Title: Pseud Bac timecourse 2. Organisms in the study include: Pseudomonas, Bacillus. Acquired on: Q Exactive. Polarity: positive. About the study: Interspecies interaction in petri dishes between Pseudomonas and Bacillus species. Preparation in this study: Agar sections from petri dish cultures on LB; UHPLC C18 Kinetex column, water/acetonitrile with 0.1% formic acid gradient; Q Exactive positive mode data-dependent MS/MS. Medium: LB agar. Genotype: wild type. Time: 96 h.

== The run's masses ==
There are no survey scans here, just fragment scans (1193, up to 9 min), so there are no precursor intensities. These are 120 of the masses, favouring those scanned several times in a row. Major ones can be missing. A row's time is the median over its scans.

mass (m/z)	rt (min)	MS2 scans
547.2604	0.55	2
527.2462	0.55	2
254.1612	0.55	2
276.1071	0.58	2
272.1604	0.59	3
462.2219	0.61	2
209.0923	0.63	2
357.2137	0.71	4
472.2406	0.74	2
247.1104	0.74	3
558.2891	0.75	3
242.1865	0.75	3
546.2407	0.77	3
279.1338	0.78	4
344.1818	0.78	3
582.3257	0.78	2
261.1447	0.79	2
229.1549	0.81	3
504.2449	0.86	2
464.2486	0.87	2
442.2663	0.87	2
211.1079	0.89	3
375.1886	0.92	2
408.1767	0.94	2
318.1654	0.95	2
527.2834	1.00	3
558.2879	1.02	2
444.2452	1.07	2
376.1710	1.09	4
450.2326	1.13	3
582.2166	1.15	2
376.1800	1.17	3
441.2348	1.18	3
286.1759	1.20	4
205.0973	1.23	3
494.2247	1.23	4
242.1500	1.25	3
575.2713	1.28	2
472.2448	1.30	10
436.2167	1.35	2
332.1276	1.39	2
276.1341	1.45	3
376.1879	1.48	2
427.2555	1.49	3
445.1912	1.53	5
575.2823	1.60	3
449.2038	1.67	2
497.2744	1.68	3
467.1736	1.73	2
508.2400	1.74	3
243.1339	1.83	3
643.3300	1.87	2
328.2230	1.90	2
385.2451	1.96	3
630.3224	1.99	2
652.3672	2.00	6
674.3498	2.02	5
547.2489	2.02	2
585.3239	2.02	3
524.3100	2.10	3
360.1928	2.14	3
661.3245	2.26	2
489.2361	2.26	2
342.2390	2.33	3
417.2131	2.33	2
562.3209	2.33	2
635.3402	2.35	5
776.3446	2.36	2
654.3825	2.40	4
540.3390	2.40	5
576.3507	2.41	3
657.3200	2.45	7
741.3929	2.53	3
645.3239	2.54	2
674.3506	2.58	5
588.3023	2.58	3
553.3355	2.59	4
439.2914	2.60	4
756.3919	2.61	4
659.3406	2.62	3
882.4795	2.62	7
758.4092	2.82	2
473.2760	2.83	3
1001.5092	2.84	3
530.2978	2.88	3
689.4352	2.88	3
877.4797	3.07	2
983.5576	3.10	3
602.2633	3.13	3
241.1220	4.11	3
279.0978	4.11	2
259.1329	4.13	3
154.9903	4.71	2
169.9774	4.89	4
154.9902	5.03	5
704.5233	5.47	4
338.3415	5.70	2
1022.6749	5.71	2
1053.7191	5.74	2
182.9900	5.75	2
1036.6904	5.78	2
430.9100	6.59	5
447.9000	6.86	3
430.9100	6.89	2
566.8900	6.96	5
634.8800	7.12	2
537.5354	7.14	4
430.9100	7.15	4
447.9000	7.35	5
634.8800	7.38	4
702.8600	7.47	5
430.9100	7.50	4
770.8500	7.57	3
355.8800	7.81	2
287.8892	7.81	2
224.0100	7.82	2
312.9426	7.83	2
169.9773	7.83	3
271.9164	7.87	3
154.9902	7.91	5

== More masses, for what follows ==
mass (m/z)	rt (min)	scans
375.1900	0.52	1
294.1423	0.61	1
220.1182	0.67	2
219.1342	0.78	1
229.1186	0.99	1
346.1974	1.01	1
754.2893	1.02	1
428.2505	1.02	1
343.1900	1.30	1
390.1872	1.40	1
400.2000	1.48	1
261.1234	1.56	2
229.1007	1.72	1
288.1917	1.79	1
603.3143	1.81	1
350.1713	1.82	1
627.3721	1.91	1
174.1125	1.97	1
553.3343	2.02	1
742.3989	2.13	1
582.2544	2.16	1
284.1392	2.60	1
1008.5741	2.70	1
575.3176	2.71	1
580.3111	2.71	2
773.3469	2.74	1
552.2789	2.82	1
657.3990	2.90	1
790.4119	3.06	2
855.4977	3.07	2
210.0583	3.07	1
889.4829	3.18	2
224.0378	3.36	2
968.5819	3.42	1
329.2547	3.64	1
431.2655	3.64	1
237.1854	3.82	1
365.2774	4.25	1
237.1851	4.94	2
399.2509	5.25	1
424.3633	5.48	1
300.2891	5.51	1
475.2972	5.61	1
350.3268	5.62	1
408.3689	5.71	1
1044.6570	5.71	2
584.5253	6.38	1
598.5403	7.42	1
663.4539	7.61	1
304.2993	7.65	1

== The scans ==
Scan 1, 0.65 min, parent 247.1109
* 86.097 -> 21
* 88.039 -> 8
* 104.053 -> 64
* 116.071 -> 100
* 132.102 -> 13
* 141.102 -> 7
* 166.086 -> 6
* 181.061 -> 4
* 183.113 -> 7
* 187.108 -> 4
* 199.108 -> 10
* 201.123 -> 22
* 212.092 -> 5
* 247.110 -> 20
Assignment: [M+H]+ of C10H18N2O3S; probably Methionylproline, CSCCC(N)C(=O)N1CCCC1C(=O)O or a near isomer.
Annotated peaks: 86.097 C5H12N+; 88.039 C3H6NO2+; 104.053 C4H10NS+; 116.071 C5H10NO2+; 132.102 C6H14NO2+; 141.102 C7H13N2O+; 166.086 C9H12NO2+; 183.113 C9H15N2O2+ (loss of CH4OS); 199.108 C9H15N2O3+ (loss of CH4S); 201.123 C9H17N2O3+ (loss of CH2S); 247.110 C10H19N2O3S+ precursor

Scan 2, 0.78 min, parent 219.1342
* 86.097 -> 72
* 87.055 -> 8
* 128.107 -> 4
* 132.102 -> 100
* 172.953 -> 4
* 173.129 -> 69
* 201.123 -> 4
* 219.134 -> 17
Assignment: Level 2: Serylleucine | C9H18N2O4 | [M+H]+ | CC(C)CC(NC(=O)C(N)CO)C(=O)O Stereochemistry is not determined.
Annotated peaks: 86.097 C5H12N+; 87.055 C3H7N2O+; 132.102 C6H14NO2+ (loss of C3H5NO2); 173.129 C8H17N2O2+ (loss of CH2O2); 201.123 C9H17N2O3+ (loss of H2O); 219.134 C9H19N2O4+ precursor

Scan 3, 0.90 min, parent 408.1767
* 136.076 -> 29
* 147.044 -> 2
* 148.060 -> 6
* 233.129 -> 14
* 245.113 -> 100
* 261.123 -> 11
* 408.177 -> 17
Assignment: [M+H]+ of C19H25N3O7; probably Tyr-Pro-Glu, NC(Cc1ccc(O)cc1)C(=O)N1CCCC1C(=O)NC(CCC(=O)O)C(=O)O or a near isomer.
Annotated peaks: 136.076 C8H10NO+; 148.060 C5H10NO4+; 233.129 C13H17N2O2+; 245.113 C10H17N2O5+; 261.123 C14H17N2O3+; 408.177 C19H26N3O7+ precursor

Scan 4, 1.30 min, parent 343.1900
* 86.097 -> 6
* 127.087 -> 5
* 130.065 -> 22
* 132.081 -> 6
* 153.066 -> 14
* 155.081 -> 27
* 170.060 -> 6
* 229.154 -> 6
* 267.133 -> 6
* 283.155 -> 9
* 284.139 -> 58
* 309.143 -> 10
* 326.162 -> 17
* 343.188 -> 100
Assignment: Tentatively NC(N)=NCCCC1NC(=O)C(Cc2c[nH]c3ccccc23)NC1=O or a related isomer (C17H22N6O2, [M+H]+).
Annotated peaks: 86.097 C5H12N+; 127.087 C6H11N2O+; 130.065 C9H8N+; 132.081 C9H10N+; 153.066 C7H9N2O2+; 155.081 C7H11N2O2+; 170.060 C11H8NO+; 283.155 C16H19N4O+ (loss of CH4N2O); 284.139 C16H18N3O2+ (loss of CH5N3); 326.162 C17H20N5O2+ (loss of NH3); 343.188 C17H23N6O2+ precursor

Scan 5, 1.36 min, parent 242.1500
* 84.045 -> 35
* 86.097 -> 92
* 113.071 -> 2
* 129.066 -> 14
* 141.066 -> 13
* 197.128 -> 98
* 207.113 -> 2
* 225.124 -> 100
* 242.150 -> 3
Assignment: Tentatively CC(C)CC1NC(=O)C(CCC(N)=O)NC1=O or a related isomer (C11H19N3O3, [M+H]+). Class: Carboxylic acids and derivatives.
Annotated peaks: 84.045 C4H6NO+; 86.097 C5H12N+; 129.066 C5H9N2O2+; 141.066 C6H9N2O2+; 197.128 C10H17N2O2+ (loss of CH3NO); 225.124 C11H17N2O3+ (loss of NH3); 242.150 C11H20N3O3+ precursor

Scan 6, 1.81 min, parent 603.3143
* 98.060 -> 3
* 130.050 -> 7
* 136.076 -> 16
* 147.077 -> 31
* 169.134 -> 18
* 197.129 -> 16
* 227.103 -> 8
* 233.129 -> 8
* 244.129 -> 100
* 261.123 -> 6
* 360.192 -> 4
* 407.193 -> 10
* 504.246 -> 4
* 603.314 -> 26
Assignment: [M+H]+ of C29H42N6O8; probably CC(C)C(N)C(=O)N1CCCC1C(=O)NC(Cc1ccc(O)cc1)C(=O)N1CCCC1C(=O)NC(CCC(N)=O)C(=O)O or a near isomer.
Annotated peaks: 130.050 C5H8NO3+; 136.076 C8H10NO+; 147.077 C5H11N2O3+; 169.134 C9H17N2O+; 197.129 C10H17N2O2+; 227.103 C10H15N2O4+; 233.129 C13H17N2O2+; 244.129 C10H18N3O4+; 261.123 C14H17N2O3+; 407.193 C19H27N4O6+; 603.314 C29H43N6O8+ precursor

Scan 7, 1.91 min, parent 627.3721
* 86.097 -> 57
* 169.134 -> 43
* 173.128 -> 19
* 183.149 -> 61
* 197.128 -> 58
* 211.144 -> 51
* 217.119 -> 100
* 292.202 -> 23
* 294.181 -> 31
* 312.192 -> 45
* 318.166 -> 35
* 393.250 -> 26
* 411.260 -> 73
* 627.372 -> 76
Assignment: Tentatively CCC(C)C(NC(=O)C1CCCN1C(=O)C(N)C(C)C)C(=O)NC(C(=O)N1CCCC1C(=O)NC(C(=O)O)C(C)O)C(C)O or a related isomer (C29H50N6O9, [M+H]+).
Ranked candidates for C29H50N6O9 [M+H]+: CCC(C)C(NC(=O)C1CCCN1C(=O)C(N)C(C)C)C(=O)NC(C(=O)N1CCCC1C(=O)NC(C(=O)O)C(C)O)C(C)O, p=0.26; CC(C)CC(NC(=O)C1CCCN1C(=O)C(N)C(C)C)C(=O)NC(C(=O)N1CCCC1C(=O)NC(C(=O)O)C(C)O)C(C)O (in silico), p=0.06; none of these, p=0.68
Annotated peaks: 86.097 C5H12N+; 169.134 C9H17N2O+; 173.128 C8H17N2O2+; 183.149 C10H19N2O+; 197.128 C10H17N2O2+; 211.144 C11H19N2O2+; 217.119 C9H17N2O4+; 292.202 C16H26N3O2+; 294.181 C15H24N3O3+; 312.192 C15H26N3O4+; 318.166 C13H24N3O6+; 627.372 C29H51N6O9+ precursor

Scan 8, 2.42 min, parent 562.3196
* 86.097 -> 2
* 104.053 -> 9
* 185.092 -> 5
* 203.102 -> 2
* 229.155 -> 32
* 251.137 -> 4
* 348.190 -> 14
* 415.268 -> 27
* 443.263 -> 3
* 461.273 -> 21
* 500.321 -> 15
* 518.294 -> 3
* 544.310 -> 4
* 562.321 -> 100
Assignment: Tentatively CCC(C)C(N)C(=O)N1CCCC1C(=O)N1CCCC1C(=O)NC(CC(C)C)C(=O)NC(C(=O)O)C(C)O or a related isomer (C26H45N5O7, [M+Na]+).
Ranked candidates for C26H45N5O7 [M+Na]+: CCC(C)C(N)C(=O)N1CCCC1C(=O)N1CCCC1C(=O)NC(CC(C)C)C(=O)NC(C(=O)O)C(C)O, p=0.26; CCC(C)C(N)C(=O)N1CCCC1C(=O)N1CCCC1C(=O)NC(C(=O)NC(C(=O)O)C(C)O)C(C)CC (in silico), p=0.05; CC(C)CC(N)C(=O)N1CCCC1C(=O)N1CCCC1C(=O)NC(CC(C)C)C(=O)NC(C(=O)O)C(C)O (in silico), p=0.03; CCC(C)C(NC(=O)C1CCCN1C(=O)C1CCCN1C(=O)C(N)CC(C)C)C(=O)NC(C(=O)O)C(C)O (in silico), p=0.03; none of these, p=0.63
Annotated peaks: 86.097 C5H12N+; 185.092 C8H13N2O3+; 203.102 C8H15N2O4+; 229.155 C11H21N2O3+; 251.137 C11H20N2NaO3+; 443.263 C22H36N4NaO4+; 461.273 C22H38N4NaO5+; 500.321 C25H43N5NaO4+ (loss of CH2O3); 518.294 C24H41N5NaO6+ (loss of C2H4O); 544.310 C26H43N5NaO6+ (loss of H2O); 562.321 C26H45N5NaO7+ precursor

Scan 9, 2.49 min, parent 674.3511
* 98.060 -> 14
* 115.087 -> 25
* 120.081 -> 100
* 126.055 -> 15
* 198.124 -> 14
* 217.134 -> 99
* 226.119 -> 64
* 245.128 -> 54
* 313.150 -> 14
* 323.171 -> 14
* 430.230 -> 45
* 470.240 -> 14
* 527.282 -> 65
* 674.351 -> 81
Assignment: [M+H]+ of C32H47N7O9; probably CC(C)C(NC(=O)C(CO)NC(=O)C(CCC(N)=O)NC(=O)C1CCCN1C(=O)C1CCCN1C(=O)C(N)Cc1ccccc1)C(=O)O or a near isomer. Class: Polypeptides.
Annotated peaks: 98.060 C5H8NO+; 115.087 C5H11N2O+; 120.081 C8H10N+; 126.055 C6H8NO2+; 198.124 C9H16N3O2+; 217.134 C13H17N2O+; 226.119 C10H16N3O3+; 245.128 C14H17N2O2+; 430.230 C18H32N5O7+; 527.282 C23H39N6O8+; 674.351 C32H48N7O9+ precursor

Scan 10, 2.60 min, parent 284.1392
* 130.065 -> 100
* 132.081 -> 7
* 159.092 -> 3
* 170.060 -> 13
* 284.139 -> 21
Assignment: [M+H]+, C16H17N3O2, O=C1NC(Cc2c[nH]c3ccccc23)C(=O)N2CCCC12, cyclo(L-Trp-L-Pro) [level 2] A positional isomer or stereoisomer could give the same spectrum.
Annotated peaks: 130.065 C9H8N+ indolylmethyl (quinolinium); 132.081 C9H10N+; 159.092 C10H11N2+ tryptophan immonium; 170.060 C11H8NO+; 284.139 C16H18N3O2+ precursor

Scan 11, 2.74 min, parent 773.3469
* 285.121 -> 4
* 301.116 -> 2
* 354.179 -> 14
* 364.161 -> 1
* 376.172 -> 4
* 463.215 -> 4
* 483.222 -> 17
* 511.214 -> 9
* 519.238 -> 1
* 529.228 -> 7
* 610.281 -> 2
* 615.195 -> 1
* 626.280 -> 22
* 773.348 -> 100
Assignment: Tentatively CC(C)C(NC(=O)C1CCCN1C(=O)C(N)Cc1ccc(O)cc1)C(=O)NC(CCC(=O)O)C(=O)N1CCCC1C(=O)NC(Cc1ccccc1)C(=O)O or a related isomer (C38H50N6O10, [M+Na]+).
Annotated peaks: 615.195 C31H32N2NaO10+; 773.348 C38H50N6NaO10+ precursor

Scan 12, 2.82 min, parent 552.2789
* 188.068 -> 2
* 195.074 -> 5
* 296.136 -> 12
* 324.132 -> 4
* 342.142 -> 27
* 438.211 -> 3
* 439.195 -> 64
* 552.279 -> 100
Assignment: Tentatively CC(C)CC(NC(=O)C1CCCN1C(=O)C(Cc1ccccc1)NC(=O)C1CCCN1C(=O)CN)C(=O)O or a related isomer (C27H39N5O6, [M+Na]+). Class: Polypeptides.
Annotated peaks: 195.074 C7H12N2NaO3+; 438.211 C21H29N5NaO4+; 439.195 C21H28N4NaO5+; 552.279 C27H39N5NaO6+ precursor

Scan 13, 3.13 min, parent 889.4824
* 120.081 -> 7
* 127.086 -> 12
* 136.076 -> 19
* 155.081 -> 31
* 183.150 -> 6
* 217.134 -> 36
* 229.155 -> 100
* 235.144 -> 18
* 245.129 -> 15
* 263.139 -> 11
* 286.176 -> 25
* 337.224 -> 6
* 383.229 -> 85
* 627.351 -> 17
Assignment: Tentatively CCC(C)C(NC(=O)C1CCCN1C(=O)CNC(=O)C1CCCN1C(=O)C(Cc1ccccc1)NC(=O)C1CCCN1C(=O)C(Cc1ccc(O)cc1)NC(=O)C(N)C(C)C)C(=O)O or a related isomer (C46H64N8O10, [M+H]+).
Ranked candidates for C46H64N8O10 [M+H]+: CCC(C)C(NC(=O)C1CCCN1C(=O)CNC(=O)C1CCCN1C(=O)C(Cc1ccccc1)NC(=O)C1CCCN1C(=O)C(Cc1ccc(O)cc1)NC(=O)C(N)C(C)C)C(=O)O, p=0.37; CCC(C)C(NC(=O)C1CCCN1C(=O)CNC(=O)C1CCCN1C(=O)C(Cc1ccccc1)NC(=O)C1CCCN1C(=O)C(NC(=O)C(N)Cc1ccc(O)cc1)C(C)C)C(=O)O (in silico), p=0.03; none of these, p=0.60
Annotated peaks: 120.081 C8H10N+; 127.086 C6H11N2O+; 136.076 C8H10NO+; 155.081 C7H11N2O2+; 183.150 C10H19N2O+; 217.134 C13H17N2O+; 229.155 C11H21N2O3+; 235.144 C13H19N2O2+; 245.129 C14H17N2O2+; 263.139 C14H19N2O3+; 286.176 C13H24N3O4+; 337.224 C17H29N4O3+

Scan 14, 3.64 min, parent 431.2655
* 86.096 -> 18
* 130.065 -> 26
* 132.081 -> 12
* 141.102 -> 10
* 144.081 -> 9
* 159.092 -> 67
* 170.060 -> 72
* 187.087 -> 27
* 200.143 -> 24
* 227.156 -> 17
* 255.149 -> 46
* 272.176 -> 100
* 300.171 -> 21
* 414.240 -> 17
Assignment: Tentatively CCC(C)C(NC(=O)C(N)Cc1c[nH]c2ccccc12)C(=O)NC(CC(C)C)C(=O)O or a related isomer (C23H34N4O4, [M+H]+).
Ranked candidates for C23H34N4O4 [M+H]+: CCC(C)C(NC(=O)C(N)Cc1c[nH]c2ccccc12)C(=O)NC(CC(C)C)C(=O)O, p=0.13; CCC(C)C(NC(=O)C(CC(C)C)NC(=O)C(N)Cc1c[nH]c2ccccc12)C(=O)O, p=0.11; CCC(C)C(NC(=O)C(NC(=O)C(N)Cc1c[nH]c2ccccc12)C(C)CC)C(=O)O, p=0.09; CC(C)CC(NC(=O)C(CC(C)C)NC(=O)C(N)Cc1c[nH]c2ccccc12)C(=O)O, p=0.09; none of these, p=0.58
Annotated peaks: 86.096 C5H12N+; 130.065 C9H8N+; 132.081 C9H10N+; 141.102 C7H13N2O+; 144.081 C10H10N+; 159.092 C10H11N2+; 170.060 C11H8NO+; 187.087 C11H11N2O+; 200.143 C14H18N+; 227.156 C15H19N2+; 255.149 C16H19N2O+; 272.176 C16H22N3O+; 300.171 C17H22N3O2+; 414.240 C23H32N3O4+ (loss of NH3)

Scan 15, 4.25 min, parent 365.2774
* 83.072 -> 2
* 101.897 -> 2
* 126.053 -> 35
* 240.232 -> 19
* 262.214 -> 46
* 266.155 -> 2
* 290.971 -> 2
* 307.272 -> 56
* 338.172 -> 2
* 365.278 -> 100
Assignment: Lauramidopropyl betaine, CCCCCCCCCCCC(=O)NCCC[N+](C)(C)CC(=O)[O-] or a close isomer (C19H38N2O3, [M+Na]+).
Annotated peaks: 126.053 C4H9NNaO2+; 240.232 C15H30NO+; 262.214 C15H29NNaO+; 307.272 C17H36N2NaO+ (loss of C2H2O2); 365.278 C19H38N2NaO3+ precursor

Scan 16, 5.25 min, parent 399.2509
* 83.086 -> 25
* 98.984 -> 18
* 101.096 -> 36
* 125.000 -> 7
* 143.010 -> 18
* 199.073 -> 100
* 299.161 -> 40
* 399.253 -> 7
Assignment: [M+H]+ of Tri(butoxyethyl)phosphate (C18H39O7P); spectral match. CCCCOCCOP(=O)(OCCOCCCC)OCCOCCCC A positional isomer or stereoisomer could give the same spectrum.
Annotated peaks: 83.086 C6H11+; 98.984 H4O4P+; 101.096 C6H13O+; 125.000 C2H6O4P+; 143.010 C2H8O5P+; 199.073 C6H16O5P+; 299.161 C12H28O6P+; 399.253 C18H40O7P+ precursor

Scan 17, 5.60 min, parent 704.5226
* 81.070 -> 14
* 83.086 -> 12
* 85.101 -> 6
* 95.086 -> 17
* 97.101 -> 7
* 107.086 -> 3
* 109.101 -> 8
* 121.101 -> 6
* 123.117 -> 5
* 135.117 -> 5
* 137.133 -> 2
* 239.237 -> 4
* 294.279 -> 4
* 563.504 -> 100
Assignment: phosphatidylethanolamine; PE 33:1; C38H74NO8P; [M+H]+. Sum composition; the individual chains are not resolved.
Annotated peaks: 81.070 C6H9+; 83.086 C6H11+; 85.101 C6H13+; 95.086 C7H11+; 97.101 C7H13+; 109.101 C8H13+; 121.101 C9H13+; 123.117 C9H15+; 135.117 C10H15+; 239.237 C16H31O+; 563.504 C36H67O4+

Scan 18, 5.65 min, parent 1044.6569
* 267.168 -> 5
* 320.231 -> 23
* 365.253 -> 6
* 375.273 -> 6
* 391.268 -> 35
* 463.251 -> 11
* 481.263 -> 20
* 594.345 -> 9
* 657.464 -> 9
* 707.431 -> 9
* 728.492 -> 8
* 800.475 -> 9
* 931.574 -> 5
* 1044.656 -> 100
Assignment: [M+Na]+, C52H91N7O13, CC(C)CCCCCCCCC1CC(=O)NC(CCC(=O)O)C(=O)NC(CC(C)C)C(=O)NC(CC(C)C)C(=O)NC(C(C)C)C(=O)NC(CC(=O)O)C(=O)NC(CC(C)C)C(=O)NC(CC(C)C)C(=O)O1, Surfactin B [level 2] Chain, branch and double-bond positions are not determined.
Annotated peaks: 267.168 C12H24N2NaO3+; 1044.656 C52H91N7NaO13+ precursor

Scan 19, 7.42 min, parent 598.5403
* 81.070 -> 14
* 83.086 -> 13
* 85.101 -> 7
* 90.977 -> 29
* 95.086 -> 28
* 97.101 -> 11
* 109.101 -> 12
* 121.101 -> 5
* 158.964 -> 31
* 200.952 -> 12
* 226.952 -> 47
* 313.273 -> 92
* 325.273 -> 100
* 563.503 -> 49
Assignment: The fragments point to diacylglycerol: DG 16:0_17:1, C36H68O5, [M+NH4]+.
Annotated peaks: 81.070 C6H9+; 83.086 C6H11+; 85.101 C6H13+; 95.086 C7H11+; 97.101 C7H13+; 109.101 C8H13+; 121.101 C9H13+; 313.273 C19H37O3+; 325.273 C20H37O3+; 563.503 C36H67O4+ (loss of H2O + NH3)

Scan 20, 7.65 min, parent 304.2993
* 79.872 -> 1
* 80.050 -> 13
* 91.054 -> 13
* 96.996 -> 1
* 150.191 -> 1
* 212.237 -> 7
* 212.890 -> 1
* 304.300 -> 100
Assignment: Tentatively Benzododecinium, CCCCCCCCCCCC[N+](C)(C)Cc1ccccc1 or a related isomer (C21H38N, [M]+).
Annotated peaks: 80.050 C5H6N+; 91.054 C7H7+; 212.237 C14H30N+ (loss of C7H8); 304.300 C21H38N+ precursor

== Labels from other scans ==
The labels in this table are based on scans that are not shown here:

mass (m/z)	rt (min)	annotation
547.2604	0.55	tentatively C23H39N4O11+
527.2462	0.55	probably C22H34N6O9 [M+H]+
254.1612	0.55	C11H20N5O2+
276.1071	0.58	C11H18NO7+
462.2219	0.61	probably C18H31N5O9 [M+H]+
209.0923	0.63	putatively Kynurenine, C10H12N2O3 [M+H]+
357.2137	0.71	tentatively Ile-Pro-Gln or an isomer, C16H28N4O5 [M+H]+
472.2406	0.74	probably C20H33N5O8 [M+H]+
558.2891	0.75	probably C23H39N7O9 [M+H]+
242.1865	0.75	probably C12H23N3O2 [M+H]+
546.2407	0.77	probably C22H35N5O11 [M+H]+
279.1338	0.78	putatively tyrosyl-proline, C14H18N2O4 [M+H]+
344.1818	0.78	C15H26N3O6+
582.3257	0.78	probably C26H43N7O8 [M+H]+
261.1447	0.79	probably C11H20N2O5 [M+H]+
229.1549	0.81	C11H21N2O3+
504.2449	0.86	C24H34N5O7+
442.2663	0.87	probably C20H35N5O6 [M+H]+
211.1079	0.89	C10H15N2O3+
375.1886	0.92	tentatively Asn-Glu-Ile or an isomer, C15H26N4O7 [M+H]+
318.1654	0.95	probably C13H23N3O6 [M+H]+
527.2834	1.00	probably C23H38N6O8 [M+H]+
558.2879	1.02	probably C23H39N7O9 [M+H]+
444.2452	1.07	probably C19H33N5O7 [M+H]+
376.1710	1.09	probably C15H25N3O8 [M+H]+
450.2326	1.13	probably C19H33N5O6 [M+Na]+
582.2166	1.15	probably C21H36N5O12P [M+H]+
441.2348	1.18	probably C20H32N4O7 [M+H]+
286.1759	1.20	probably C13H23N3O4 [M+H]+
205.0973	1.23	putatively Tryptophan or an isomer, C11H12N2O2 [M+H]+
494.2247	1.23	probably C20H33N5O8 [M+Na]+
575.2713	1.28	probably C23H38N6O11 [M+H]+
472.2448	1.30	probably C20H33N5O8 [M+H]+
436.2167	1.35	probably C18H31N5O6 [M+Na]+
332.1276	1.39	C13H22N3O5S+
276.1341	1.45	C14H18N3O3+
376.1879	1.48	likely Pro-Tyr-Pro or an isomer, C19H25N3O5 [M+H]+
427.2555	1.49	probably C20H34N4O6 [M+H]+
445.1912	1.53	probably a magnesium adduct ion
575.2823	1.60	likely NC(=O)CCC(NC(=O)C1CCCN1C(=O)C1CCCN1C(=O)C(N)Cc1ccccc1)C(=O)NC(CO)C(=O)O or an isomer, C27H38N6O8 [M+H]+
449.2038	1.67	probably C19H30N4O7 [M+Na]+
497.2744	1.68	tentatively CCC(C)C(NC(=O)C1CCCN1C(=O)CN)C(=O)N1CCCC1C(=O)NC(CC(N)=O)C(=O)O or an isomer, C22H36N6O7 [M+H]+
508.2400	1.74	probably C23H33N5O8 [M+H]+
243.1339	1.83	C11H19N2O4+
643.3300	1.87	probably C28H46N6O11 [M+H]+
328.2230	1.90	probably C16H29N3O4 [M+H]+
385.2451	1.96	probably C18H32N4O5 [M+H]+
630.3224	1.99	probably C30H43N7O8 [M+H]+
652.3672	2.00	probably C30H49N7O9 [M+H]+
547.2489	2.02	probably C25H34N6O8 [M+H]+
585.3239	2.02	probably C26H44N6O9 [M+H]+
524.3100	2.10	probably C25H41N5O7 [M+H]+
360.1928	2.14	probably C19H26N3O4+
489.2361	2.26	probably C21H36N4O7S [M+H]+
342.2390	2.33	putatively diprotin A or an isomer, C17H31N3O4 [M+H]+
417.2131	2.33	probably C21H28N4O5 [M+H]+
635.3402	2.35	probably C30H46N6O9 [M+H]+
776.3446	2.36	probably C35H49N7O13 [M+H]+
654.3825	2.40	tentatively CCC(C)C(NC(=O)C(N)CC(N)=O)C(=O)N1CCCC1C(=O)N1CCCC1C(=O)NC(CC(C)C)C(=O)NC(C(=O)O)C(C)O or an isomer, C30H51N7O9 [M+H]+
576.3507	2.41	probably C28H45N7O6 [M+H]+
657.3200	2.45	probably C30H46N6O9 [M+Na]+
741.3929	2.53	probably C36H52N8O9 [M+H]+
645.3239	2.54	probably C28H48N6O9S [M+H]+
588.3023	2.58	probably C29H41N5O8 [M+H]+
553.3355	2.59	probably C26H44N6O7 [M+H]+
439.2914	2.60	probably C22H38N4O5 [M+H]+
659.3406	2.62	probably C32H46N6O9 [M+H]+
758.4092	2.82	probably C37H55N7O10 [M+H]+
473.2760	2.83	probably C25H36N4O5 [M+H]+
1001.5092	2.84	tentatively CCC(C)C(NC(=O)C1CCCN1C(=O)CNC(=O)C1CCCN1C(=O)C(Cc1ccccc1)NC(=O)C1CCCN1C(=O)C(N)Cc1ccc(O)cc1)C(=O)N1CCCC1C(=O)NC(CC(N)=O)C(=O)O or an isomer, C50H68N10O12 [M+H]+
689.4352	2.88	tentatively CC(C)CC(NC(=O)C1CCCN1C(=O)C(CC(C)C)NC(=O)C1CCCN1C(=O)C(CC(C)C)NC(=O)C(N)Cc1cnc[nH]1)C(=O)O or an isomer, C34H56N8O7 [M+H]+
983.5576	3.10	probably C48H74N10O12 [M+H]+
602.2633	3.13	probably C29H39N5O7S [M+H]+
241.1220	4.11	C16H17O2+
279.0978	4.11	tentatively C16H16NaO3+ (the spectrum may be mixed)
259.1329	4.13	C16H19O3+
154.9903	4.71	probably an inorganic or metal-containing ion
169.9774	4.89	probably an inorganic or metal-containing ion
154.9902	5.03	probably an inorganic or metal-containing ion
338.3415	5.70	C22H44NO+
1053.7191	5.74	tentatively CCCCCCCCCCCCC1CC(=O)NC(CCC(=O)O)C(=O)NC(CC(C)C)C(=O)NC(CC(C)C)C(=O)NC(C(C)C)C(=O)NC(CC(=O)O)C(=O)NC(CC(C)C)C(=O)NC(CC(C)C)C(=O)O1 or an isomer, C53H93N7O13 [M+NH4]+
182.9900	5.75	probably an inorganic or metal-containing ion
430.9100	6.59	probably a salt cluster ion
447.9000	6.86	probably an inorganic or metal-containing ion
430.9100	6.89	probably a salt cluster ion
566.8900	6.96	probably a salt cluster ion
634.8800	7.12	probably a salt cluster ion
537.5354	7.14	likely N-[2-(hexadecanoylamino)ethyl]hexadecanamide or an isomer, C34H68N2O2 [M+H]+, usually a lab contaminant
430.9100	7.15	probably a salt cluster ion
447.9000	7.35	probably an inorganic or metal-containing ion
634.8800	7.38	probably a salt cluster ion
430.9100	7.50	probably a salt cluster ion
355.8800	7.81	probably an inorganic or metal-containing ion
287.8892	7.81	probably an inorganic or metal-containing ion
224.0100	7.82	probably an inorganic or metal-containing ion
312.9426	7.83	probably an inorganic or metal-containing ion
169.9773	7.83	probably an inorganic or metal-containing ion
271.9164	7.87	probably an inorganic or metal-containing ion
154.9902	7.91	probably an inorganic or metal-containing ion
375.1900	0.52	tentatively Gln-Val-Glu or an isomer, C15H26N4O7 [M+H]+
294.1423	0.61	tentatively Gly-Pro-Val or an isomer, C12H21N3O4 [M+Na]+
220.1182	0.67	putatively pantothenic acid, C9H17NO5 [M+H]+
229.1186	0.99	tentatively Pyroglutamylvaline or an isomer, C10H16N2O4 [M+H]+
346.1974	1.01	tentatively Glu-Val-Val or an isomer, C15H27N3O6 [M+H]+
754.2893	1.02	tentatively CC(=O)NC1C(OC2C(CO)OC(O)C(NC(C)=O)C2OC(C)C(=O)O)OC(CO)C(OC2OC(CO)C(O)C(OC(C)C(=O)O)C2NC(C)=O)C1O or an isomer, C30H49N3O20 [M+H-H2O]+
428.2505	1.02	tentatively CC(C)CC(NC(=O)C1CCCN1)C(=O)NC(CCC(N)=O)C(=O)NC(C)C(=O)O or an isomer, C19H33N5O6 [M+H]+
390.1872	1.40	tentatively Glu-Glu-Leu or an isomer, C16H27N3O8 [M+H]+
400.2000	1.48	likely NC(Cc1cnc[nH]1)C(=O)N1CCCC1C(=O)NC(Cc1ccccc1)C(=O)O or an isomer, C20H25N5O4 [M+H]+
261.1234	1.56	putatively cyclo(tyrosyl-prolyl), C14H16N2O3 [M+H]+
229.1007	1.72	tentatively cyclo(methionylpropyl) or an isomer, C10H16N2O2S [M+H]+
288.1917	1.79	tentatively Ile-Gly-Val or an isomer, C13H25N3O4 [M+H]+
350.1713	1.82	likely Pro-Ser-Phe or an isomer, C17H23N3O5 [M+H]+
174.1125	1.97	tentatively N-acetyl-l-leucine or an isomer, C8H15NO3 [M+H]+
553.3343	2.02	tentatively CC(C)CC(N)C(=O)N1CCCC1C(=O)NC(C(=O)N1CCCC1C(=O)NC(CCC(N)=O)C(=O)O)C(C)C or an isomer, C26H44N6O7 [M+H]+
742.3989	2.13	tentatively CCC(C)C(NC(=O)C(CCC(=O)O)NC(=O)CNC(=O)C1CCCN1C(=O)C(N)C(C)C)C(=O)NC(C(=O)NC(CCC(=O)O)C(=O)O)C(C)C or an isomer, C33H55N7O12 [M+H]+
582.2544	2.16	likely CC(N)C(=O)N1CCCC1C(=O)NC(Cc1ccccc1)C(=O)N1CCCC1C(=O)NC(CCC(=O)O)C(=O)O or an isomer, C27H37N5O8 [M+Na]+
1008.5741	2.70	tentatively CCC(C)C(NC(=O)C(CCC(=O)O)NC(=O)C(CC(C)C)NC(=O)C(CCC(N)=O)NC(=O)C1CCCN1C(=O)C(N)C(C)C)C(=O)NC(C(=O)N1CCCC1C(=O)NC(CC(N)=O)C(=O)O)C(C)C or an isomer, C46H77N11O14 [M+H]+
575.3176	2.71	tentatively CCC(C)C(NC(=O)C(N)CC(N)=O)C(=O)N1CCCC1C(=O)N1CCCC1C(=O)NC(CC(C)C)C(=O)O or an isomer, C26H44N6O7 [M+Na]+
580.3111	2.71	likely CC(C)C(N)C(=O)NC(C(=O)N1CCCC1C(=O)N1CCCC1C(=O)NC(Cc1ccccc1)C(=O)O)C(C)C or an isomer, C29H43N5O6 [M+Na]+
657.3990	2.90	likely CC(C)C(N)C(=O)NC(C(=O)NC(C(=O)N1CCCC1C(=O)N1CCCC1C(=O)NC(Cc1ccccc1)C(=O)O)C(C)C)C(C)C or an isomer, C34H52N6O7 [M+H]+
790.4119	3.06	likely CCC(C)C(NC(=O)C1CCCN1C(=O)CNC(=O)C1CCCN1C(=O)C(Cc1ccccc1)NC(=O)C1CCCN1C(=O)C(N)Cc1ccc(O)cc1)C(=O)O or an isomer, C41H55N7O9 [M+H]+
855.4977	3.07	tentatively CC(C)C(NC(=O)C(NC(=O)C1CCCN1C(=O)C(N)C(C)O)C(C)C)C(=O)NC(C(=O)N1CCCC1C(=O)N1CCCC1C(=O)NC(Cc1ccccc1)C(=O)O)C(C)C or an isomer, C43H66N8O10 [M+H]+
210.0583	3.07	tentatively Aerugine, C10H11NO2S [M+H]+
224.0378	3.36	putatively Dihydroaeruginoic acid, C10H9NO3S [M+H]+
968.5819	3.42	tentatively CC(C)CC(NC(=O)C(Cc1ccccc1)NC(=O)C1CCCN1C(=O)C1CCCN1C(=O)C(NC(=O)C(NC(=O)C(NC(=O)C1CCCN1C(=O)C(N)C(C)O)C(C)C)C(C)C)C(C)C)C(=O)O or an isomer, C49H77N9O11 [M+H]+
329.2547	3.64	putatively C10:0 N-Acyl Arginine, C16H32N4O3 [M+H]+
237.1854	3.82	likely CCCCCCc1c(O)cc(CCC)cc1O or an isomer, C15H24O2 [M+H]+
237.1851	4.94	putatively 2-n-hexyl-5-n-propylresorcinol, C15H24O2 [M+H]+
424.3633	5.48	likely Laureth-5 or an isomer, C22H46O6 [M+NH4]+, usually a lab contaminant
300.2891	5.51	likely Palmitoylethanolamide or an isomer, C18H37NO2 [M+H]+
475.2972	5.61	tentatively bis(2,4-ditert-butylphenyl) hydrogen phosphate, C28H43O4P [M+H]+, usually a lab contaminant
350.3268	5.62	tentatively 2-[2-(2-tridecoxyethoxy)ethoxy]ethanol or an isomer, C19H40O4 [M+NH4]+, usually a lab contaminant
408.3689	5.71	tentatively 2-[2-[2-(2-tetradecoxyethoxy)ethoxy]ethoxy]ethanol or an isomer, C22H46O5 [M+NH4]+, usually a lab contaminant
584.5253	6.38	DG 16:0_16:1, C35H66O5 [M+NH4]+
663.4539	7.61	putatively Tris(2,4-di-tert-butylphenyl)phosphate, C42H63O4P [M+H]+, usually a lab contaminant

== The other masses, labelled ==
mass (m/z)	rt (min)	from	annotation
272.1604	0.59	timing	probably [M+H]+ of the molecule that gives 294.1423 (tentatively Gly-Pro-Val or an isomer)
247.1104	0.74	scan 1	likely Methionylproline or an isomer, C10H18N2O3S [M+H]+
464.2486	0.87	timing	probably [M+Na]+ of the molecule that gives 442.2663 (C20H35N5O6)
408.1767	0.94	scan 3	likely Tyr-Pro-Glu or an isomer, C19H25N3O7 [M+H]+
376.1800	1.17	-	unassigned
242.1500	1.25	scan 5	tentatively CC(C)CC1NC(=O)C(CCC(N)=O)NC1=O or an isomer, C11H19N3O3 [M+H]+
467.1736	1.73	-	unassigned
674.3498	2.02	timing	probably [M+Na]+ of the molecule that gives 652.3672 (C30H49N7O9)
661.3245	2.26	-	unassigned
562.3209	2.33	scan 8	tentatively CCC(C)C(N)C(=O)N1CCCC1C(=O)N1CCCC1C(=O)NC(CC(C)C)C(=O)NC(C(=O)O)C(C)O or an isomer, C26H45N5O7 [M+Na]+
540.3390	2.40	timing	probably [M+H]+ of the molecule that gives 562.3209 (C26H45N5O7)
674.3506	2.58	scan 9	likely CC(C)C(NC(=O)C(CO)NC(=O)C(CCC(N)=O)NC(=O)C1CCCN1C(=O)C1CCCN1C(=O)C(N)Cc1ccccc1)C(=O)O or an isomer, C32H47N7O9 [M+H]+
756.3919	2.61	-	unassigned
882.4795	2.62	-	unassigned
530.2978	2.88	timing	probably [M+H]+ of the molecule that gives 552.2789 (C27H39N5O6)
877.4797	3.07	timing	probably [M+Na]+ of the molecule that gives 855.4977 (C43H66N8O10)
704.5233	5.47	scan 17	PE 33:1, C38H74NO8P [M+H]+
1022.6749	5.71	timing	probably [M+H]+ of the molecule that gives 1044.6570 (putatively Surfactin B or an isomer)
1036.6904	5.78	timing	probably [M+H]+ of the molecule that gives 1053.7191 (C53H93N7O13)
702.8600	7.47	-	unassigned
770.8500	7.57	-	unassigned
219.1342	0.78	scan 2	putatively Serylleucine or an isomer, C9H18N2O4 [M+H]+
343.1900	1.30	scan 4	tentatively NC(N)=NCCCC1NC(=O)C(Cc2c[nH]c3ccccc23)NC1=O or an isomer, C17H22N6O2 [M+H]+
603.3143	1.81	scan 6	likely CC(C)C(N)C(=O)N1CCCC1C(=O)NC(Cc1ccc(O)cc1)C(=O)N1CCCC1C(=O)NC(CCC(N)=O)C(=O)O or an isomer, C29H42N6O8 [M+H]+
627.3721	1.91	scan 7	tentatively CCC(C)C(NC(=O)C1CCCN1C(=O)C(N)C(C)C)C(=O)NC(C(=O)N1CCCC1C(=O)NC(C(=O)O)C(C)O)C(C)O or an isomer, C29H50N6O9 [M+H]+
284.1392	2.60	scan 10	putatively cyclo(L-Trp-L-Pro), C16H17N3O2 [M+H]+
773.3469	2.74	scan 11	tentatively CC(C)C(NC(=O)C1CCCN1C(=O)C(N)Cc1ccc(O)cc1)C(=O)NC(CCC(=O)O)C(=O)N1CCCC1C(=O)NC(Cc1ccccc1)C(=O)O or an isomer, C38H50N6O10 [M+Na]+
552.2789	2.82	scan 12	tentatively CC(C)CC(NC(=O)C1CCCN1C(=O)C(Cc1ccccc1)NC(=O)C1CCCN1C(=O)CN)C(=O)O or an isomer, C27H39N5O6 [M+Na]+
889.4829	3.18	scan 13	tentatively CCC(C)C(NC(=O)C1CCCN1C(=O)CNC(=O)C1CCCN1C(=O)C(Cc1ccccc1)NC(=O)C1CCCN1C(=O)C(Cc1ccc(O)cc1)NC(=O)C(N)C(C)C)C(=O)O or an isomer, C46H64N8O10 [M+H]+
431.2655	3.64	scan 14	tentatively CCC(C)C(NC(=O)C(N)Cc1c[nH]c2ccccc12)C(=O)NC(CC(C)C)C(=O)O or an isomer, C23H34N4O4 [M+H]+
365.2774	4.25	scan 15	Lauramidopropyl betaine or an isomer, C19H38N2O3 [M+Na]+, usually a lab contaminant
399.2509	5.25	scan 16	putatively Tri(butoxyethyl)phosphate, C18H39O7P [M+H]+, usually a lab contaminant
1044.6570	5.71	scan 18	putatively Surfactin B or an isomer, C52H91N7O13 [M+Na]+
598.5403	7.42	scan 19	DG 16:0_17:1, C36H68O5 [M+NH4]+
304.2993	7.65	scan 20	tentatively Benzododecinium or an isomer, C21H38N [M]+, usually a lab contaminant

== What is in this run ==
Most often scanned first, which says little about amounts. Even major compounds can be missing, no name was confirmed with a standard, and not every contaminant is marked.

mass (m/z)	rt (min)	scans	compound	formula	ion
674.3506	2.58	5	likely CC(C)C(NC(=O)C(CO)NC(=O)C(CCC(N)=O)NC(=O)C1CCCN1C(=O)C1CCCN1C(=O)C(N)Cc1ccccc1)C(=O)O or an isomer	C32H47N7O9	[M+H]+
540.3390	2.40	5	tentatively CCC(C)C(N)C(=O)N1CCCC1C(=O)N1CCCC1C(=O)NC(CC(C)C)C(=O)NC(C(=O)O)C(C)O or an isomer	C26H45N5O7	probably [M+H]+
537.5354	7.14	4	likely N-[2-(hexadecanoylamino)ethyl]hexadecanamide or an isomer, usually a lab contaminant	C34H68N2O2	[M+H]+
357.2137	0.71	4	tentatively Ile-Pro-Gln or an isomer	C16H28N4O5	[M+H]+
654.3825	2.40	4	tentatively CCC(C)C(NC(=O)C(N)CC(N)=O)C(=O)N1CCCC1C(=O)N1CCCC1C(=O)NC(CC(C)C)C(=O)NC(C(=O)O)C(C)O or an isomer	C30H51N7O9	[M+H]+
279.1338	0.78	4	putatively tyrosyl-proline	C14H18N2O4	[M+H]+
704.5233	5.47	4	PE 33:1	C38H74NO8P	[M+H]+
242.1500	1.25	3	tentatively CC(C)CC1NC(=O)C(CCC(N)=O)NC1=O or an isomer	C11H19N3O3	[M+H]+
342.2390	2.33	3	putatively diprotin A or an isomer	C17H31N3O4	[M+H]+
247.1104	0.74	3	likely Methionylproline or an isomer	C10H18N2O3S	[M+H]+
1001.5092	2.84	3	tentatively CCC(C)C(NC(=O)C1CCCN1C(=O)CNC(=O)C1CCCN1C(=O)C(Cc1ccccc1)NC(=O)C1CCCN1C(=O)C(N)Cc1ccc(O)cc1)C(=O)N1CCCC1C(=O)NC(CC(N)=O)C(=O)O or an isomer	C50H68N10O12	[M+H]+
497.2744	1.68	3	tentatively CCC(C)C(NC(=O)C1CCCN1C(=O)CN)C(=O)N1CCCC1C(=O)NC(CC(N)=O)C(=O)O or an isomer	C22H36N6O7	[M+H]+
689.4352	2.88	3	tentatively CC(C)CC(NC(=O)C1CCCN1C(=O)C(CC(C)C)NC(=O)C1CCCN1C(=O)C(CC(C)C)NC(=O)C(N)Cc1cnc[nH]1)C(=O)O or an isomer	C34H56N8O7	[M+H]+
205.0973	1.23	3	putatively Tryptophan or an isomer	C11H12N2O2	[M+H]+
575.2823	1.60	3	likely NC(=O)CCC(NC(=O)C1CCCN1C(=O)C1CCCN1C(=O)C(N)Cc1ccccc1)C(=O)NC(CO)C(=O)O or an isomer	C27H38N6O8	[M+H]+
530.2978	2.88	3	tentatively CC(C)CC(NC(=O)C1CCCN1C(=O)C(Cc1ccccc1)NC(=O)C1CCCN1C(=O)CN)C(=O)O or an isomer	C27H39N5O6	probably [M+H]+
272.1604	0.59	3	tentatively Gly-Pro-Val or an isomer	C12H21N3O4	probably [M+H]+
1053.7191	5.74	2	tentatively CCCCCCCCCCCCC1CC(=O)NC(CCC(=O)O)C(=O)NC(CC(C)C)C(=O)NC(CC(C)C)C(=O)NC(C(C)C)C(=O)NC(CC(=O)O)C(=O)NC(CC(C)C)C(=O)NC(CC(C)C)C(=O)O1 or an isomer	C53H93N7O13	[M+NH4]+
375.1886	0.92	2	tentatively Asn-Glu-Ile or an isomer	C15H26N4O7	[M+H]+
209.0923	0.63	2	putatively Kynurenine	C10H12N2O3	[M+H]+
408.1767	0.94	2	likely Tyr-Pro-Glu or an isomer	C19H25N3O7	[M+H]+
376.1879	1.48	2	likely Pro-Tyr-Pro or an isomer	C19H25N3O5	[M+H]+
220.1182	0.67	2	putatively pantothenic acid	C9H17NO5	[M+H]+
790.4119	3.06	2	likely CCC(C)C(NC(=O)C1CCCN1C(=O)CNC(=O)C1CCCN1C(=O)C(Cc1ccccc1)NC(=O)C1CCCN1C(=O)C(N)Cc1ccc(O)cc1)C(=O)O or an isomer	C41H55N7O9	[M+H]+
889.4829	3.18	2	tentatively CCC(C)C(NC(=O)C1CCCN1C(=O)CNC(=O)C1CCCN1C(=O)C(Cc1ccccc1)NC(=O)C1CCCN1C(=O)C(Cc1ccc(O)cc1)NC(=O)C(N)C(C)C)C(=O)O or an isomer	C46H64N8O10	[M+H]+
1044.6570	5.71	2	putatively Surfactin B or an isomer	C52H91N7O13	[M+Na]+
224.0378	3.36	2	putatively Dihydroaeruginoic acid	C10H9NO3S	[M+H]+
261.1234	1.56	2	putatively cyclo(tyrosyl-prolyl)	C14H16N2O3	[M+H]+
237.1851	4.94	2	putatively 2-n-hexyl-5-n-propylresorcinol	C15H24O2	[M+H]+
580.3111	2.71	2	likely CC(C)C(N)C(=O)NC(C(=O)N1CCCC1C(=O)N1CCCC1C(=O)NC(Cc1ccccc1)C(=O)O)C(C)C or an isomer	C29H43N5O6	[M+Na]+
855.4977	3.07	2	tentatively CC(C)C(NC(=O)C(NC(=O)C1CCCN1C(=O)C(N)C(C)O)C(C)C)C(=O)NC(C(=O)N1CCCC1C(=O)N1CCCC1C(=O)NC(Cc1ccccc1)C(=O)O)C(C)C or an isomer	C43H66N8O10	[M+H]+
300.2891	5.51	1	likely Palmitoylethanolamide or an isomer	C18H37NO2	[M+H]+
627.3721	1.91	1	tentatively CCC(C)C(NC(=O)C1CCCN1C(=O)C(N)C(C)C)C(=O)NC(C(=O)N1CCCC1C(=O)NC(C(=O)O)C(C)O)C(C)O or an isomer	C29H50N6O9	[M+H]+
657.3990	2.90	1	likely CC(C)C(N)C(=O)NC(C(=O)NC(C(=O)N1CCCC1C(=O)N1CCCC1C(=O)NC(Cc1ccccc1)C(=O)O)C(C)C)C(C)C or an isomer	C34H52N6O7	[M+H]+
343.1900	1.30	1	tentatively NC(N)=NCCCC1NC(=O)C(Cc2c[nH]c3ccccc23)NC1=O or an isomer	C17H22N6O2	[M+H]+
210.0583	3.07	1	tentatively Aerugine	C10H11NO2S	[M+H]+
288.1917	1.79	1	tentatively Ile-Gly-Val or an isomer	C13H25N3O4	[M+H]+
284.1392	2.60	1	putatively cyclo(L-Trp-L-Pro)	C16H17N3O2	[M+H]+
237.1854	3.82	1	likely CCCCCCc1c(O)cc(CCC)cc1O or an isomer	C15H24O2	[M+H]+
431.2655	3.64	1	tentatively CCC(C)C(NC(=O)C(N)Cc1c[nH]c2ccccc12)C(=O)NC(CC(C)C)C(=O)O or an isomer	C23H34N4O4	[M+H]+
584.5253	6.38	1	DG 16:0_16:1	C35H66O5	[M+NH4]+
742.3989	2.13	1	tentatively CCC(C)C(NC(=O)C(CCC(=O)O)NC(=O)CNC(=O)C1CCCN1C(=O)C(N)C(C)C)C(=O)NC(C(=O)NC(CCC(=O)O)C(=O)O)C(C)C or an isomer	C33H55N7O12	[M+H]+
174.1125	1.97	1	tentatively N-acetyl-l-leucine or an isomer	C8H15NO3	[M+H]+
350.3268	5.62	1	tentatively 2-[2-(2-tridecoxyethoxy)ethoxy]ethanol or an isomer, usually a lab contaminant	C19H40O4	[M+NH4]+
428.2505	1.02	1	tentatively CC(C)CC(NC(=O)C1CCCN1)C(=O)NC(CCC(N)=O)C(=O)NC(C)C(=O)O or an isomer	C19H33N5O6	[M+H]+
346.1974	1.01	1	tentatively Glu-Val-Val or an isomer	C15H27N3O6	[M+H]+
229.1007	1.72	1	tentatively cyclo(methionylpropyl) or an isomer	C10H16N2O2S	[M+H]+
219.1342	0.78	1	putatively Serylleucine or an isomer	C9H18N2O4	[M+H]+
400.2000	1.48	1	likely NC(Cc1cnc[nH]1)C(=O)N1CCCC1C(=O)NC(Cc1ccccc1)C(=O)O or an isomer	C20H25N5O4	[M+H]+
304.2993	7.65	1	tentatively Benzododecinium or an isomer, usually a lab contaminant	C21H38N	[M]+
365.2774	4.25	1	Lauramidopropyl betaine or an isomer, usually a lab contaminant	C19H38N2O3	[M+Na]+
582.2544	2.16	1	likely CC(N)C(=O)N1CCCC1C(=O)NC(Cc1ccccc1)C(=O)N1CCCC1C(=O)NC(CCC(=O)O)C(=O)O or an isomer	C27H37N5O8	[M+Na]+
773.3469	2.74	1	tentatively CC(C)C(NC(=O)C1CCCN1C(=O)C(N)Cc1ccc(O)cc1)C(=O)NC(CCC(=O)O)C(=O)N1CCCC1C(=O)NC(Cc1ccccc1)C(=O)O or an isomer	C38H50N6O10	[M+Na]+
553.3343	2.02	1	tentatively CC(C)CC(N)C(=O)N1CCCC1C(=O)NC(C(=O)N1CCCC1C(=O)NC(CCC(N)=O)C(=O)O)C(C)C or an isomer	C26H44N6O7	[M+H]+
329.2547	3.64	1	putatively C10:0 N-Acyl Arginine	C16H32N4O3	[M+H]+
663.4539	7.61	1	putatively Tris(2,4-di-tert-butylphenyl)phosphate, usually a lab contaminant	C42H63O4P	[M+H]+
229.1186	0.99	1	tentatively Pyroglutamylvaline or an isomer	C10H16N2O4	[M+H]+
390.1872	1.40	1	tentatively Glu-Glu-Leu or an isomer	C16H27N3O8	[M+H]+
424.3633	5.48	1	likely Laureth-5 or an isomer, usually a lab contaminant	C22H46O6	[M+NH4]+
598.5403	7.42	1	DG 16:0_17:1	C36H68O5	[M+NH4]+
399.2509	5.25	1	putatively Tri(butoxyethyl)phosphate, usually a lab contaminant	C18H39O7P	[M+H]+
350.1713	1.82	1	likely Pro-Ser-Phe or an isomer	C17H23N3O5	[M+H]+
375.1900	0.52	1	tentatively Gln-Val-Glu or an isomer	C15H26N4O7	[M+H]+
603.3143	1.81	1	likely CC(C)C(N)C(=O)N1CCCC1C(=O)NC(Cc1ccc(O)cc1)C(=O)N1CCCC1C(=O)NC(CCC(N)=O)C(=O)O or an isomer	C29H42N6O8	[M+H]+
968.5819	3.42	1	tentatively CC(C)CC(NC(=O)C(Cc1ccccc1)NC(=O)C1CCCN1C(=O)C1CCCN1C(=O)C(NC(=O)C(NC(=O)C(NC(=O)C1CCCN1C(=O)C(N)C(C)O)C(C)C)C(C)C)C(C)C)C(=O)O or an isomer	C49H77N9O11	[M+H]+
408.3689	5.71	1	tentatively 2-[2-[2-(2-tetradecoxyethoxy)ethoxy]ethoxy]ethanol or an isomer, usually a lab contaminant	C22H46O5	[M+NH4]+
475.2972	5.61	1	tentatively bis(2,4-ditert-butylphenyl) hydrogen phosphate, usually a lab contaminant	C28H43O4P	[M+H]+
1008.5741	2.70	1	tentatively CCC(C)C(NC(=O)C(CCC(=O)O)NC(=O)C(CC(C)C)NC(=O)C(CCC(N)=O)NC(=O)C1CCCN1C(=O)C(N)C(C)C)C(=O)NC(C(=O)N1CCCC1C(=O)NC(CC(N)=O)C(=O)O)C(C)C or an isomer	C46H77N11O14	[M+H]+
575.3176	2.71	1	tentatively CCC(C)C(NC(=O)C(N)CC(N)=O)C(=O)N1CCCC1C(=O)N1CCCC1C(=O)NC(CC(C)C)C(=O)O or an isomer	C26H44N6O7	[M+Na]+
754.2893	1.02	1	tentatively CC(=O)NC1C(OC2C(CO)OC(O)C(NC(C)=O)C2OC(C)C(=O)O)OC(CO)C(OC2OC(CO)C(O)C(OC(C)C(=O)O)C2NC(C)=O)C1O or an isomer	C30H49N3O20	[M+H-H2O]+